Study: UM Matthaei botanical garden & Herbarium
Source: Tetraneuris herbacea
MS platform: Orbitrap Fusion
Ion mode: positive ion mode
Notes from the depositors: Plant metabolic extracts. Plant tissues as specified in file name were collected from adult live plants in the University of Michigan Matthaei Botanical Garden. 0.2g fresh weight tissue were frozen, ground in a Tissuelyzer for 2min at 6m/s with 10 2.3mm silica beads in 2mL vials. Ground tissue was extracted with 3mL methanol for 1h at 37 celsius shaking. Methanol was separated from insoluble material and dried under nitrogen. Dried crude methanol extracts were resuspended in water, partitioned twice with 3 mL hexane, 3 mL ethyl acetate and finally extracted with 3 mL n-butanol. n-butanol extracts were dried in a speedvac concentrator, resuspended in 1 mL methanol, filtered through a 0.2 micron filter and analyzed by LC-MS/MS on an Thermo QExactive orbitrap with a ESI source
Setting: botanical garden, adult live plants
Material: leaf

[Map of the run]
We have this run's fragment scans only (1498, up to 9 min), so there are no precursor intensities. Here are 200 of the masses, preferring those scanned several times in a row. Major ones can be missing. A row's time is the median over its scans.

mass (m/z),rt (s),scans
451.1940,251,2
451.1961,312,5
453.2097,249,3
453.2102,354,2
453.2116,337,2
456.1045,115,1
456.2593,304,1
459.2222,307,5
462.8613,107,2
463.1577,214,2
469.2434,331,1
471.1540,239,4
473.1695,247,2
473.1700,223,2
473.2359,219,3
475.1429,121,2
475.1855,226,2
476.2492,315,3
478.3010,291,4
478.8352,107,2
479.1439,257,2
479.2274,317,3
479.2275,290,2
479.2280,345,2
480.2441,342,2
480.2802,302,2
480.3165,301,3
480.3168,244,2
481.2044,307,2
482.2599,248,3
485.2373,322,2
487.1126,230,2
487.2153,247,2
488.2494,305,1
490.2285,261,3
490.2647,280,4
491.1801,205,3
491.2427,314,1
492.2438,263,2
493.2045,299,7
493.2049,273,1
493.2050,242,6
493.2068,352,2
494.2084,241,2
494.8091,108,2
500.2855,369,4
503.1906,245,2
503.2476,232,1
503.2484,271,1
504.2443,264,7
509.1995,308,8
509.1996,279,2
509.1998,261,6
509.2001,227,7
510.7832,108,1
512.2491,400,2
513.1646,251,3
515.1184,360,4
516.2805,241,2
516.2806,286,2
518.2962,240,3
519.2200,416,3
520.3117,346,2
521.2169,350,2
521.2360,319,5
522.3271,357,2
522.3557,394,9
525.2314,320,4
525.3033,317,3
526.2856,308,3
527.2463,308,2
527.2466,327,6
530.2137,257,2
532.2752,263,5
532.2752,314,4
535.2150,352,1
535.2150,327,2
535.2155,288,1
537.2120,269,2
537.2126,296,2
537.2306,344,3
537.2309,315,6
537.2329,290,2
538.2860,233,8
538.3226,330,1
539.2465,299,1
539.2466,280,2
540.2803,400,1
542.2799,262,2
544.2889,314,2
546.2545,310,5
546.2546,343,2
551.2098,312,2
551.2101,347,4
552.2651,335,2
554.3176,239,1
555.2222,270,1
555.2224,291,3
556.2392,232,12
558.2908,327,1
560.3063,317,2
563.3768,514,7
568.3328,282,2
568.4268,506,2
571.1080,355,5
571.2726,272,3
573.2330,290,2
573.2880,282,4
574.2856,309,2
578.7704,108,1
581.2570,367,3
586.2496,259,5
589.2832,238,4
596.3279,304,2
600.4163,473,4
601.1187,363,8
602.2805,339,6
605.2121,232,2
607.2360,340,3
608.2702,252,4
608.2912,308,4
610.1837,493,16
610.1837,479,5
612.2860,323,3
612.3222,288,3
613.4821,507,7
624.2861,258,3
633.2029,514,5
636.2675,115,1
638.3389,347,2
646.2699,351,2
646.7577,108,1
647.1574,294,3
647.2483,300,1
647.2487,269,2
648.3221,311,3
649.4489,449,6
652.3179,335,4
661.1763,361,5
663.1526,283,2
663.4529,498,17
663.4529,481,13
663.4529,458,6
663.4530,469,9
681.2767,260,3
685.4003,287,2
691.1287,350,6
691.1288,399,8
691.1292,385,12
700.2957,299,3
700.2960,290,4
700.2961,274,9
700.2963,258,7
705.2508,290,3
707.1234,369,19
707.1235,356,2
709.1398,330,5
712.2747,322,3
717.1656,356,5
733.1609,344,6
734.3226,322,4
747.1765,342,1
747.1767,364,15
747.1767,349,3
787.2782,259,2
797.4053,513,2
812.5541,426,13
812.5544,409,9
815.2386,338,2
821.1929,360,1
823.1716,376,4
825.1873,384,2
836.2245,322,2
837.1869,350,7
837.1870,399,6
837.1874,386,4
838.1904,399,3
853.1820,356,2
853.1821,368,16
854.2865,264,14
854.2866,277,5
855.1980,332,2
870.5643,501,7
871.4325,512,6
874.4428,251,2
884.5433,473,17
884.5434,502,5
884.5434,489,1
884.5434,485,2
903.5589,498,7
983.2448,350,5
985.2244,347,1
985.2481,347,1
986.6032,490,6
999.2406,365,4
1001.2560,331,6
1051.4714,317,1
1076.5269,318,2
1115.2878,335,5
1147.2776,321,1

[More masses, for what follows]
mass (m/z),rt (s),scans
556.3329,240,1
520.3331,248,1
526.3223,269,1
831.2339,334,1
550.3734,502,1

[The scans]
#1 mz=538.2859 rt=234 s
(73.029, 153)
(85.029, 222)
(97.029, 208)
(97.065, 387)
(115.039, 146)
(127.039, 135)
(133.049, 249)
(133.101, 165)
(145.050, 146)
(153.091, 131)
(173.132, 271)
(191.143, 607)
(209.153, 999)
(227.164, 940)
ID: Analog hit: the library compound | CC1CCC2(O1)C(C)(C)CC(OC1OC(COC3OCC(O)(CO)C3O)C(O)C(O)C1O)CC2(C)O | [M+NH4]+ | delta -2.0157 | -H2. So [M+NH4]+ of C24H40O12. The scaffold is a hypothesis.
Peak formulas, by exact mass: m/z 227.164 C13H23O3+ | m/z 209.153 C13H21O2+ | m/z 191.143 C13H19O+ | m/z 173.132 C13H17+ | m/z 153.091 C9H13O2+ | m/z 145.050 C6H9O4+ | m/z 133.101 C10H13+ | m/z 133.049 C5H9O4+ | m/z 115.039 C5H7O3+ | m/z 97.065 C6H9O+ | m/z 97.029 C5H5O2+ | m/z 85.029 C4H5O2+ | m/z 73.029 C3H5O2+

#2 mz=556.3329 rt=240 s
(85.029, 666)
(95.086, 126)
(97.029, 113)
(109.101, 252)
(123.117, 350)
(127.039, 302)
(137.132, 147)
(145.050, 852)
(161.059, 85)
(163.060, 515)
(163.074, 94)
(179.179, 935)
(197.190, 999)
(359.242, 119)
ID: [M+NH4]+ of C25H46O12; a weak lead is CC(CCC1C(C)CC(OC2OC(CO)C(O)C(O)C2O)CC1(C)C)OC1OC(CO)C(O)C(O)C1O or something close to it.
Peak formulas, by exact mass: m/z 359.242 C19H35O6+ | m/z 197.190 C13H25O+ | m/z 179.179 C13H23+ | m/z 163.060 C6H11O5+ | m/z 161.059 C10H9O2+ | m/z 145.050 C6H9O4+ | m/z 137.132 C10H17+ | m/z 127.039 C6H7O3+ | m/z 123.117 C9H15+ | m/z 109.101 C8H13+ | m/z 97.029 C5H5O2+ | m/z 95.086 C7H11+ | m/z 85.029 C4H5O2+

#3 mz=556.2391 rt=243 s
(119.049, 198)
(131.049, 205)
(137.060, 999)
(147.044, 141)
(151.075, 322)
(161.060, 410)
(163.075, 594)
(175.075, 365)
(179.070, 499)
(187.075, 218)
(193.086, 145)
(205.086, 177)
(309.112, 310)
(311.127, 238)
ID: [M+NH4]+ of C26H34O12; a weak lead is COc1cc(C(OC2OC(CO)C(O)C(O)C2O)C(CO)Oc2ccc(C=CCO)cc2OC)ccc1O or something close to it.
Peak formulas, by exact mass: m/z 205.086 C12H13O3+ | m/z 193.086 C11H13O3+ | m/z 187.075 C12H11O2+ | m/z 179.070 C10H11O3+ | m/z 175.075 C11H11O2+ | m/z 163.075 C10H11O2+ | m/z 161.060 C10H9O2+ | m/z 151.075 C9H11O2+ | m/z 147.044 C9H7O2+ | m/z 137.060 C8H9O2+ | m/z 131.049 C9H7O+ | m/z 119.049 C8H7O+

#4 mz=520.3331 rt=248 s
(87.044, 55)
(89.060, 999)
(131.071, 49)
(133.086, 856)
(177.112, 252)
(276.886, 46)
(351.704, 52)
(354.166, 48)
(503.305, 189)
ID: [M+NH4]+, C22H46O12, OCCOCCOCCOCCOCCOCCOCCOCCOCCOCCOCCO, undecaethylene glycol [level 2]. Class: Organooxygen compounds.
Peak formulas, by exact mass: m/z 503.305 C22H47O12+ | m/z 177.112 C8H17O4+ (*CCOCCOCCOCCO) | m/z 133.086 C6H13O3+ (*CCOCCOCCO) | m/z 131.071 C6H11O3+ | m/z 89.060 C4H9O2+ (*CCOCCO) | m/z 87.044 C4H7O2+

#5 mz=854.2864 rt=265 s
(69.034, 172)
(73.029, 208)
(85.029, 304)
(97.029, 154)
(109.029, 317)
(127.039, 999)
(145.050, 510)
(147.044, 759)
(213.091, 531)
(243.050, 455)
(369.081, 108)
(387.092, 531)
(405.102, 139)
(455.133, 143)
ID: Ion C42H48NO18+, likely [M+NH4]+ of C42H44O18; structure open.
Peak formulas, by exact mass: m/z 455.133 C24H23O9+ | m/z 405.102 C16H21O12+ | m/z 387.092 C16H19O11+ | m/z 369.081 C16H17O10+ | m/z 243.050 C10H11O7+ | m/z 213.091 C14H13O2+ | m/z 147.044 C9H7O2+ | m/z 145.050 C6H9O4+ | m/z 127.039 C6H7O3+ | m/z 109.029 C6H5O2+ | m/z 97.029 C5H5O2+ | m/z 85.029 C4H5O2+ | m/z 73.029 C3H5O2+ | m/z 69.034 C4H5O+

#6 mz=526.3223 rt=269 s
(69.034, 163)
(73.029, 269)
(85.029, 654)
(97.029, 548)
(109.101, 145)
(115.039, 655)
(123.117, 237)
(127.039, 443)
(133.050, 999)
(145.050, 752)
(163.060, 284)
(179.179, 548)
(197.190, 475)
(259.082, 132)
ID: [M+NH4]+ of C24H44O11; a weak lead is CC(O)CCC1C(C)CC(OC2OC(COC3OCC(O)(CO)C3O)C(O)C(O)C2O)CC1(C)C or something close to it.
Peak formulas, by exact mass: m/z 259.082 C11H15O7+ | m/z 197.190 C13H25O+ | m/z 179.179 C13H23+ | m/z 163.060 C6H11O5+ | m/z 145.050 C6H9O4+ | m/z 133.050 C5H9O4+ | m/z 127.039 C6H7O3+ | m/z 123.117 C9H15+ | m/z 115.039 C5H7O3+ | m/z 109.101 C8H13+ | m/z 97.029 C5H5O2+ | m/z 85.029 C4H5O2+ | m/z 73.029 C3H5O2+ | m/z 69.034 C4H5O+

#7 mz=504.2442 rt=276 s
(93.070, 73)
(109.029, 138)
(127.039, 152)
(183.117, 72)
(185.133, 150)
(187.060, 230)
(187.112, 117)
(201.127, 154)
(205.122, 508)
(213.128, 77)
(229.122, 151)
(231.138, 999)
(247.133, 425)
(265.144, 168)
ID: Ion C23H38NO11+, likely [M+NH4]+ of C23H34O11; structure open. Class: Prenol lipids.
Peak formulas, by exact mass: m/z 265.144 C15H21O4+ | m/z 247.133 C15H19O3+ | m/z 231.138 C15H19O2+ | m/z 229.122 C15H17O2+ | m/z 213.128 C15H17O+ | m/z 205.122 C13H17O2+ | m/z 201.127 C14H17O+ | m/z 187.112 C13H15O+ | m/z 187.060 C8H11O5+ | m/z 185.133 C14H17+ | m/z 183.117 C14H15+ | m/z 127.039 C6H7O3+ | m/z 109.029 C6H5O2+ | m/z 93.070 C7H9+

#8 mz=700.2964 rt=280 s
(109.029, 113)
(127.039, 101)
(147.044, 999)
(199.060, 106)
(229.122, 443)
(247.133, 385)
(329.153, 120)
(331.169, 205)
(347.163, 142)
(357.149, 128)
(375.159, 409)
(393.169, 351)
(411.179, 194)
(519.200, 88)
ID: Ion C36H46NO13+, likely [M+NH4]+ of C36H42O13; structure open.
Peak formulas, by exact mass: m/z 519.200 C30H31O8+ | m/z 411.179 C24H27O6+ | m/z 393.169 C24H25O5+ | m/z 375.159 C24H23O4+ | m/z 357.149 C24H21O3+ | m/z 347.163 C23H23O3+ | m/z 331.169 C23H23O2+ | m/z 329.153 C23H21O2+ | m/z 247.133 C15H19O3+ | m/z 229.122 C15H17O2+ | m/z 199.060 C9H11O5+ | m/z 147.044 C9H7O2+ | m/z 127.039 C6H7O3+ | m/z 109.029 C6H5O2+

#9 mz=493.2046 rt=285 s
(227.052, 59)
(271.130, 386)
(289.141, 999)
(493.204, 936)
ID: Ion C23H34NaO10+, likely [M+Na]+ of C23H34O10; structure open.
Peak formulas, by exact mass: m/z 493.204 C23H34NaO10+ precursor | m/z 289.141 C15H22NaO4+ | m/z 271.130 C15H20NaO3+ | m/z 227.052 C8H12NaO6+

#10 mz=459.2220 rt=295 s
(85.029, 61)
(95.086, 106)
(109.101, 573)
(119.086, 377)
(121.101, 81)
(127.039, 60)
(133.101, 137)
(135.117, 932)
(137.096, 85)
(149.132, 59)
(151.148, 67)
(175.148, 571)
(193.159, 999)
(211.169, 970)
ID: [M+H]+ of C22H34O10; a weak lead is CC1=CC(=O)CC(C)(C)C1CCC(C)OC1OC(COC(=O)CC(=O)O)C(O)C(O)C1O or something close to it. Class: Fatty Acyls.
Peak formulas, by exact mass: m/z 211.169 C13H23O2+ | m/z 193.159 C13H21O+ | m/z 175.148 C13H19+ | m/z 151.148 C11H19+ | m/z 149.132 C11H17+ | m/z 137.096 C9H13O+ | m/z 135.117 C10H15+ | m/z 133.101 C10H13+ | m/z 127.039 C6H7O3+ | m/z 121.101 C9H13+ | m/z 119.086 C9H11+ | m/z 109.101 C8H13+ | m/z 95.086 C7H11+ | m/z 85.029 C4H5O2+

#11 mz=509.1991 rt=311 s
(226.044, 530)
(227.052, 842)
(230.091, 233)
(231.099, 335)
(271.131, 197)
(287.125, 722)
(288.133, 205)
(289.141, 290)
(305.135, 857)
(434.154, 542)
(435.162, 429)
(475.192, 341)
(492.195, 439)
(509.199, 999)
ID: Ion C23H34NaO11+, likely [M+Na]+ of C23H34O11; structure open.
Peak formulas, by exact mass: m/z 509.199 C23H34NaO11+ precursor | m/z 492.195 C23H33NaO10+• | m/z 435.162 C20H28NaO9+ | m/z 434.154 C20H27NaO9+• | m/z 305.135 C15H22NaO5+ | m/z 289.141 C15H22NaO4+ | m/z 288.133 C15H21NaO4+• | m/z 287.125 C15H20NaO4+ | m/z 271.131 C15H20NaO3+ | m/z 231.099 C12H16NaO3+ | m/z 230.091 C12H15NaO3+• | m/z 227.052 C8H12NaO6+

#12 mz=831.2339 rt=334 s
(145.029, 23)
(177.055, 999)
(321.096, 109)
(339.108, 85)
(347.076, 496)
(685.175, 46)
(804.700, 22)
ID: [M+H]+ of C39H42O20; a weak lead is COc1cc(-c2oc3cc(OC4OC(C)C(O)C(O)C4O)cc(O)c3c(=O)c2OC2OC(COC(=O)C=Cc3cc(OC)c(O)c(OC)c3)C(O)C(O)C2O)ccc1O or something close to it. Class: Flavonoids.
Peak formulas, by exact mass: m/z 685.175 C33H33O16+ | m/z 347.076 C17H15O8+ | m/z 339.108 C16H19O8+ | m/z 321.096 C16H17O7+ | m/z 177.055 C10H9O3+

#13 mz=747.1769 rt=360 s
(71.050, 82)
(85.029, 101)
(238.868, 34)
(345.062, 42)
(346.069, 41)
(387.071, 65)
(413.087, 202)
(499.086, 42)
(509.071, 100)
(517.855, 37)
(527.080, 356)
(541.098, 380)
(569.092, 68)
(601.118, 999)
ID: Ion C34H35O19+, likely [M+H]+ of C34H34O19; structure open. Class: Flavonoids.
Peak formulas, by exact mass: m/z 601.118 C28H25O15+ | m/z 569.092 C27H21O14+ | m/z 541.098 C26H21O13+ | m/z 527.080 C25H19O13+ | m/z 509.071 C25H17O12+ | m/z 499.086 C24H19O12+ | m/z 413.087 C21H17O9+ | m/z 387.071 C19H15O9+ | m/z 345.062 C17H13O8+ | m/z 85.029 C4H5O2+ | m/z 71.050 C4H7O+

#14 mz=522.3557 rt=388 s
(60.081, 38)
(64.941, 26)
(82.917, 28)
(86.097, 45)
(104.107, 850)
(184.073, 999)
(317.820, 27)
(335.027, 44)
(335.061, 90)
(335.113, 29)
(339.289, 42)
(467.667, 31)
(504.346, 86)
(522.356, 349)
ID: Level 3: LPC 18:1 | C26H52NO7P | [M+H]+.
Peak formulas, by exact mass: m/z 522.356 C26H53NO7P+ precursor | m/z 504.346 C26H51NO6P+ | m/z 339.289 C21H39O3+ | m/z 184.073 C5H15NO4P+ | m/z 104.107 C5H14NO+ | m/z 86.097 C5H12N+

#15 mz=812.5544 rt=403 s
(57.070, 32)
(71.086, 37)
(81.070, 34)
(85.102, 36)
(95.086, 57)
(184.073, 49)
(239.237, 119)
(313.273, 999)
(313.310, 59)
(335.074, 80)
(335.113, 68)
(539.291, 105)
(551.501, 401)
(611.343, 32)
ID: SQDG 16:0_16:0, C41H78O12S, [M+NH4]+; sulfoquinovosyldiacylglycerol by its class-specific fragments.
Peak formulas, by exact mass: m/z 551.501 C35H67O4+ | m/z 539.291 C25H47O10S+ | m/z 335.113 C17H19O7+ | m/z 313.310 C20H41O2+ | m/z 313.273 C19H37O3+ | m/z 239.237 C16H31O+ | m/z 95.086 C7H11+

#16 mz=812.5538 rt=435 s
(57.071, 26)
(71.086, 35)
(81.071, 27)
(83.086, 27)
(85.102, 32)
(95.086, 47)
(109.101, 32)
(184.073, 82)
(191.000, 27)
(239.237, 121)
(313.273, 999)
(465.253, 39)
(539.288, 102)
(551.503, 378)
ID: [M+NH4]+ of SQDG 16:0_16:0, C41H78O12S (rule-based lipid annotation).
Peak formulas, by exact mass: m/z 551.503 C35H67O4+ | m/z 539.288 C25H47O10S+ | m/z 313.273 C19H37O3+ | m/z 239.237 C16H31O+ | m/z 95.086 C7H11+

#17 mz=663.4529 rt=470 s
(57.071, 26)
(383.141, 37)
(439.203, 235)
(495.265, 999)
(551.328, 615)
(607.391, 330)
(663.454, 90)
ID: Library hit: Tris(2,4-di-tert-butylphenyl)phosphate; C42H63O4P; [M+H]+; CC(C)(C)c1ccc(OP(=O)(Oc2ccc(C(C)(C)C)cc2C(C)(C)C)Oc2ccc(C(C)(C)C)cc2C(C)(C)C)c(C(C)(C)C)c1. (Organic acids and derivatives / Organic phosphoric acids and derivatives).
Peak formulas, by exact mass: m/z 663.454 C42H64O4P+ precursor | m/z 607.391 C38H56O4P+ | m/z 551.328 C34H48O4P+ | m/z 495.265 C30H40O4P+ | m/z 439.203 C26H32O4P+ | m/z 383.141 C22H24O4P+

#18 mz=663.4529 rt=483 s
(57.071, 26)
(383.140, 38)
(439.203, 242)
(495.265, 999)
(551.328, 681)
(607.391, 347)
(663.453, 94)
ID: [M+H]+, C42H63O4P, CC(C)(C)c1ccc(OP(=O)(Oc2ccc(C(C)(C)C)cc2C(C)(C)C)Oc2ccc(C(C)(C)C)cc2C(C)(C)C)c(C(C)(C)C)c1, Tris(2,4-di-tert-butylphenyl)phosphate [level 2]. Class: Organic acids and derivatives > Organic phosphoric acids and derivatives.
Peak formulas, by exact mass: m/z 663.453 C42H64O4P+ precursor | m/z 607.391 C38H56O4P+ | m/z 551.328 C34H48O4P+ | m/z 495.265 C30H40O4P+ | m/z 439.203 C26H32O4P+ | m/z 383.140 C22H24O4P+

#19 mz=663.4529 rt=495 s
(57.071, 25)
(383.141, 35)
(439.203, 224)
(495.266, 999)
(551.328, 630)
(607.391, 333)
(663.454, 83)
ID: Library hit: Tris(2,4-di-tert-butylphenyl)phosphate; C42H63O4P; [M+H]+; CC(C)(C)c1ccc(OP(=O)(Oc2ccc(C(C)(C)C)cc2C(C)(C)C)Oc2ccc(C(C)(C)C)cc2C(C)(C)C)c(C(C)(C)C)c1. (Organic phosphoric acids and derivatives).
Peak formulas, by exact mass: m/z 663.454 C42H64O4P+ precursor | m/z 607.391 C38H56O4P+ | m/z 551.328 C34H48O4P+ | m/z 495.266 C30H40O4P+ | m/z 439.203 C26H32O4P+ | m/z 383.141 C22H24O4P+

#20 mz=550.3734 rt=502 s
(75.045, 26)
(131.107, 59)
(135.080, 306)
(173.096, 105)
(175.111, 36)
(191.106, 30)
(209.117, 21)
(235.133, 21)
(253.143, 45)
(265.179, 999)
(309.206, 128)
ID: Tentatively CCCCOCCOCC(O)COc1ccc(C(C)(C)c2ccc(OCC(O)COCCCC)cc2)cc1 (C31H48O7, [M+NH4]+). Class: Benzene and substituted derivatives.
Peak formulas, by exact mass: m/z 309.206 C18H29O4+ | m/z 265.179 C16H25O3+ | m/z 253.143 C14H21O4+ | m/z 173.096 C12H13O+ | m/z 135.080 C9H11O+ | m/z 131.107 C7H15O2+
Possible structures for C31H48O7 [M+NH4]+ (probability): CCCCOCCOCC(O)COc1ccc(C(C)(C)c2ccc(OCC(O)COCCCC)cc2)cc1, p=0.65 | CC(C)COCCOCC(O)COc1ccc(C(C)(C)c2ccc(OCC(O)COCC(C)C)cc2)cc1 (in silico), p=0.03 | not listed, p=0.32

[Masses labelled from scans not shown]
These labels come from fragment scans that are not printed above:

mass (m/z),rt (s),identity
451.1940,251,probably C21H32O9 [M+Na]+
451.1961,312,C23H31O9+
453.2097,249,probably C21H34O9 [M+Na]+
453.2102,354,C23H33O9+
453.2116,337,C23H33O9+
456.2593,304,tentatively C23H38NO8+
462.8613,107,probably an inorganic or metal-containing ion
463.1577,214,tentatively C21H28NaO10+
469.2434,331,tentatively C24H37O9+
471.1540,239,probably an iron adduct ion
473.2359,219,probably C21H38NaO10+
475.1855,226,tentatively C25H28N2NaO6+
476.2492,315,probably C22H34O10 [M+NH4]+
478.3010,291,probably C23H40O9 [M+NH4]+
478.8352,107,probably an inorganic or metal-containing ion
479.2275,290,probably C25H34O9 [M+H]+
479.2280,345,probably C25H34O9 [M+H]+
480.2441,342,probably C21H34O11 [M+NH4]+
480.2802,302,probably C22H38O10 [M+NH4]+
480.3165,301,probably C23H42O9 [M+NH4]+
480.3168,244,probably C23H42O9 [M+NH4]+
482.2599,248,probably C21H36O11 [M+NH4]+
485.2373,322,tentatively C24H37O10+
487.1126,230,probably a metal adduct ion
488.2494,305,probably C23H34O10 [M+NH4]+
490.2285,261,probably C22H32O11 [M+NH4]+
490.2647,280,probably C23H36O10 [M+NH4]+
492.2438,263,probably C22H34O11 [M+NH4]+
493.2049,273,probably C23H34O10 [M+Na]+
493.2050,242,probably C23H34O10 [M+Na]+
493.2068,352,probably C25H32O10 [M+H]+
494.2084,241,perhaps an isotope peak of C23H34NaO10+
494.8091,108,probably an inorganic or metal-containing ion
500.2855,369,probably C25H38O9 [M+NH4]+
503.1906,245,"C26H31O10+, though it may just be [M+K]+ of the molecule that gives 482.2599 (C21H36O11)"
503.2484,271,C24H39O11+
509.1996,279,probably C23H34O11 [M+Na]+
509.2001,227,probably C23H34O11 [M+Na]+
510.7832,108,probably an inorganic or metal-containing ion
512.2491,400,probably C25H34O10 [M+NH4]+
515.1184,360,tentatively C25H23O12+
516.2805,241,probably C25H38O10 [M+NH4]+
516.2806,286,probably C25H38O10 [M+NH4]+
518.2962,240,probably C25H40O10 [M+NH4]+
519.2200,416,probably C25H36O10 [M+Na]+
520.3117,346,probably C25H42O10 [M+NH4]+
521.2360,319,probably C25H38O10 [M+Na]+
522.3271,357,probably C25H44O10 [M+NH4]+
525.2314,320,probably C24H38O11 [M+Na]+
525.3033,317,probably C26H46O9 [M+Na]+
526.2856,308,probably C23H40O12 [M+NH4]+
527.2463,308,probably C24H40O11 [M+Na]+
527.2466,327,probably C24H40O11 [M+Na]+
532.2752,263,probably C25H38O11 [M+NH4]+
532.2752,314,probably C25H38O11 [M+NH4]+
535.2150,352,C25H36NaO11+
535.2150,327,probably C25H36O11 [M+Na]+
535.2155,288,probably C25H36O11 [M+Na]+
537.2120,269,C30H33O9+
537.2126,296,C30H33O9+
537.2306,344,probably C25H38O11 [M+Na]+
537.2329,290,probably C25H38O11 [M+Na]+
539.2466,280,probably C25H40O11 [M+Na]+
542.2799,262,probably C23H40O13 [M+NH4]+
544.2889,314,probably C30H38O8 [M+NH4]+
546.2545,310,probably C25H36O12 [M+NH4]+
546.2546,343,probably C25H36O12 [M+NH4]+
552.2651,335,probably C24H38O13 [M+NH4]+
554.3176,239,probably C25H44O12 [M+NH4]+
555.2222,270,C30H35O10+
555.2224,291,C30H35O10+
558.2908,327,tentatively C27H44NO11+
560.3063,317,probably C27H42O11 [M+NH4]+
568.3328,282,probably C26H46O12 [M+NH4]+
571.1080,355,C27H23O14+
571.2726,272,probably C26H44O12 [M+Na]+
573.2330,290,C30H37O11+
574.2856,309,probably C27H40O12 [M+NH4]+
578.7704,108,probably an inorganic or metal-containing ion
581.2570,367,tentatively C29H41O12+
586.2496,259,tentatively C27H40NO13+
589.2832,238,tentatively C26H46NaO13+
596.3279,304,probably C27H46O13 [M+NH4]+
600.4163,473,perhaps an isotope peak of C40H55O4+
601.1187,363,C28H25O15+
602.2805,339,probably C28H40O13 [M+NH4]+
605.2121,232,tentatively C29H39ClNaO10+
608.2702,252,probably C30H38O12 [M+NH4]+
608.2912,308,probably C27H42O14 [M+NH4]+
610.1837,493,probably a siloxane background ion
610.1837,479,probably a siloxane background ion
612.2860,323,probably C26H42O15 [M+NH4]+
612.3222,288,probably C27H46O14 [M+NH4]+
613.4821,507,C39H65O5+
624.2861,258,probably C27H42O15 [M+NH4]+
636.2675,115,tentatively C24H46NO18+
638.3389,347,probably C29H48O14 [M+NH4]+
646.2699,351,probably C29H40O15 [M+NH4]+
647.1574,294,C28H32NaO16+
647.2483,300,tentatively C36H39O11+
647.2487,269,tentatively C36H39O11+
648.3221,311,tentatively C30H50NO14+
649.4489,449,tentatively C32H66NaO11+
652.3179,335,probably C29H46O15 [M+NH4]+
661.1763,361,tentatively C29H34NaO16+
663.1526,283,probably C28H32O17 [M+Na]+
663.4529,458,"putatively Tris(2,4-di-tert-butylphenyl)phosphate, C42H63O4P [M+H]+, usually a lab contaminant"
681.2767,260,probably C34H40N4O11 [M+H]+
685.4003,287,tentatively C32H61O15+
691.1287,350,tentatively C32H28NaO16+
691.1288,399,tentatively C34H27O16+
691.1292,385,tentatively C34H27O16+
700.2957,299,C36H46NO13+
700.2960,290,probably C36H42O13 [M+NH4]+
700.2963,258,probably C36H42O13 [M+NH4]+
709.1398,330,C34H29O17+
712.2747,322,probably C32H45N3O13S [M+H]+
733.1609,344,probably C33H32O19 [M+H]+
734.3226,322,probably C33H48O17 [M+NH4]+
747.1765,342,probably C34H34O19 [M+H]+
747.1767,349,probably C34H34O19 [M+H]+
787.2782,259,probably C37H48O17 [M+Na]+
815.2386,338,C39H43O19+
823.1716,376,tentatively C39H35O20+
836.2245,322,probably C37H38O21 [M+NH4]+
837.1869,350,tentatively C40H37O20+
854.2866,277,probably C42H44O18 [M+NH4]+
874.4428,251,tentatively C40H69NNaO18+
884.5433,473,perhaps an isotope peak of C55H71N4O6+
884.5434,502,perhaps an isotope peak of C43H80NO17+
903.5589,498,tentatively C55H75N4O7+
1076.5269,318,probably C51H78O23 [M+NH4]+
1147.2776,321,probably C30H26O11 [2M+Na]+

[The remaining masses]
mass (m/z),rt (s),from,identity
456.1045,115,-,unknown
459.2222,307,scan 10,"tentatively CC1=CC(=O)CC(C)(C)C1CCC(C)OC1OC(COC(=O)CC(=O)O)C(O)C(O)C1O or an isomer, C22H34O10 [M+H]+"
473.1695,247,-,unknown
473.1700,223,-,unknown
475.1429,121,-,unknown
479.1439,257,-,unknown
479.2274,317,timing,probably [M+H-2H2O]+ of the molecule that gives 532.2752 (C25H38O11)
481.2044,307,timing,probably [M+Na]+ of the molecule that gives 459.2222 (C22H34O10)
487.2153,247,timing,probably [M+Na]+ of the molecule that gives 482.2599 (C21H36O11)
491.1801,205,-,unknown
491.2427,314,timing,probably [M+H-2H2O]+ of the molecule that gives 544.2889 (C30H38O8)
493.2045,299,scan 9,probably C23H34O10 [M+Na]+
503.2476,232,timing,probably [M+H-H2O]+ of the molecule that gives 538.2860 (C24H40O12)
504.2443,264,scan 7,probably C23H34O11 [M+NH4]+
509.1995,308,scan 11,probably C23H34O11 [M+Na]+
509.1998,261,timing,probably [M+Na]+ of the molecule that gives 504.2443 (C23H34O11)
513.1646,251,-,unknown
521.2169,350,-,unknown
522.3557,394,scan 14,"LPC 18:1, C26H52NO7P [M+H]+"
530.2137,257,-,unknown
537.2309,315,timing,probably [M+Na]+ of the molecule that gives 532.2752 (C25H38O11)
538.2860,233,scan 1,probably C24H40O12 [M+NH4]+
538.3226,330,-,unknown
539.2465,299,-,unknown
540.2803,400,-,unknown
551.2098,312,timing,probably [M+Na]+ of the molecule that gives 546.2545 (C25H36O12)
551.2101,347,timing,probably [M+Na]+ of the molecule that gives 546.2546 (C25H36O12)
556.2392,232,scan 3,"tentatively COc1cc(C(OC2OC(CO)C(O)C(O)C2O)C(CO)Oc2ccc(C=CCO)cc2OC)ccc1O or an isomer, C26H34O12 [M+NH4]+"
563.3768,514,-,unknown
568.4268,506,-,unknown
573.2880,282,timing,probably [M+Na]+ of the molecule that gives 568.3328 (C26H46O12)
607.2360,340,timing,probably [M+Na]+ of the molecule that gives 602.2805 (C28H40O13)
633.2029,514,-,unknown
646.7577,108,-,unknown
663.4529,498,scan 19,"putatively Tris(2,4-di-tert-butylphenyl)phosphate, C42H63O4P [M+H]+, usually a lab contaminant"
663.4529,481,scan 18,"putatively Tris(2,4-di-tert-butylphenyl)phosphate, C42H63O4P [M+H]+, usually a lab contaminant"
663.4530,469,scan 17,"putatively Tris(2,4-di-tert-butylphenyl)phosphate, C42H63O4P [M+H]+, usually a lab contaminant"
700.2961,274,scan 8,probably C36H42O13 [M+NH4]+
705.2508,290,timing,probably [M+Na]+ of the molecule that gives 700.2960 (C36H42O13)
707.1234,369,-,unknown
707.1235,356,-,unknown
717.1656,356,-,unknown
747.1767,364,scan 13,probably C34H34O19 [M+H]+
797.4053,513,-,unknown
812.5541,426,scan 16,"SQDG 16:0_16:0, C41H78O12S [M+NH4]+"
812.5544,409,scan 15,"SQDG 16:0_16:0, C41H78O12S [M+NH4]+"
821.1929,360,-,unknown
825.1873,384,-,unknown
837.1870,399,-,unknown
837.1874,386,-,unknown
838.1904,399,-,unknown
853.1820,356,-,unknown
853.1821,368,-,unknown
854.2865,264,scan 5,probably C42H44O18 [M+NH4]+
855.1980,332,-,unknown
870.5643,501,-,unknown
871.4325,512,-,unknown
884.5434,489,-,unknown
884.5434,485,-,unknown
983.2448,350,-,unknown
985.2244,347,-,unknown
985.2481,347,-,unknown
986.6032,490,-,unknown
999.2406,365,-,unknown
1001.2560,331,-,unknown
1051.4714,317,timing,probably [2M+Na]+ of the molecule that gives 532.2752 (C25H38O11)
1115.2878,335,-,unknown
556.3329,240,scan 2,"tentatively CC(CCC1C(C)CC(OC2OC(CO)C(O)C(O)C2O)CC1(C)C)OC1OC(CO)C(O)C(O)C1O or an isomer, C25H46O12 [M+NH4]+"
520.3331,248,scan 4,"putatively undecaethylene glycol, C22H46O12 [M+NH4]+, usually a lab contaminant"
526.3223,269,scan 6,"tentatively CC(O)CCC1C(C)CC(OC2OC(COC3OCC(O)(CO)C3O)C(O)C(O)C2O)CC1(C)C or an isomer, C24H44O11 [M+NH4]+"
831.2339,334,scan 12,"tentatively COc1cc(-c2oc3cc(OC4OC(C)C(O)C(O)C4O)cc(O)c3c(=O)c2OC2OC(COC(=O)C=Cc3cc(OC)c(O)c(OC)c3)C(O)C(O)C2O)ccc1O or an isomer, C39H42O20 [M+H]+"
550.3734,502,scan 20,"tentatively CCCCOCCOCC(O)COc1ccc(C(C)(C)c2ccc(OCC(O)COCCCC)cc2)cc1, C31H48O7 [M+NH4]+, usually a lab contaminant"

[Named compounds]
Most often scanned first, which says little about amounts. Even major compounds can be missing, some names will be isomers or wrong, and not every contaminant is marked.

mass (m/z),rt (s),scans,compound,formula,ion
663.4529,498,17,"putatively Tris(2,4-di-tert-butylphenyl)phosphate, usually a lab contaminant",C42H63O4P,[M+H]+
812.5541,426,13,SQDG 16:0_16:0,C41H78O12S,[M+NH4]+
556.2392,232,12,tentatively COc1cc(C(OC2OC(CO)C(O)C(O)C2O)C(CO)Oc2ccc(C=CCO)cc2OC)ccc1O or an isomer,C26H34O12,[M+NH4]+
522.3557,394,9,LPC 18:1,C26H52NO7P,[M+H]+
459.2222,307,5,tentatively CC1=CC(=O)CC(C)(C)C1CCC(C)OC1OC(COC(=O)CC(=O)O)C(O)C(O)C1O or an isomer,C22H34O10,[M+H]+
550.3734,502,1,"tentatively CCCCOCCOCC(O)COc1ccc(C(C)(C)c2ccc(OCC(O)COCCCC)cc2)cc1, usually a lab contaminant",C31H48O7,[M+NH4]+
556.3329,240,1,tentatively CC(CCC1C(C)CC(OC2OC(CO)C(O)C(O)C2O)CC1(C)C)OC1OC(CO)C(O)C(O)C1O or an isomer,C25H46O12,[M+NH4]+
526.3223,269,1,tentatively CC(O)CCC1C(C)CC(OC2OC(COC3OCC(O)(CO)C3O)C(O)C(O)C2O)CC1(C)C or an isomer,C24H44O11,[M+NH4]+
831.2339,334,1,tentatively COc1cc(-c2oc3cc(OC4OC(C)C(O)C(O)C4O)cc(O)c3c(=O)c2OC2OC(COC(=O)C=Cc3cc(OC)c(O)c(OC)c3)C(O)C(O)C2O)ccc1O or an isomer,C39H42O20,[M+H]+
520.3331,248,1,"putatively undecaethylene glycol, usually a lab contaminant",C22H46O12,[M+NH4]+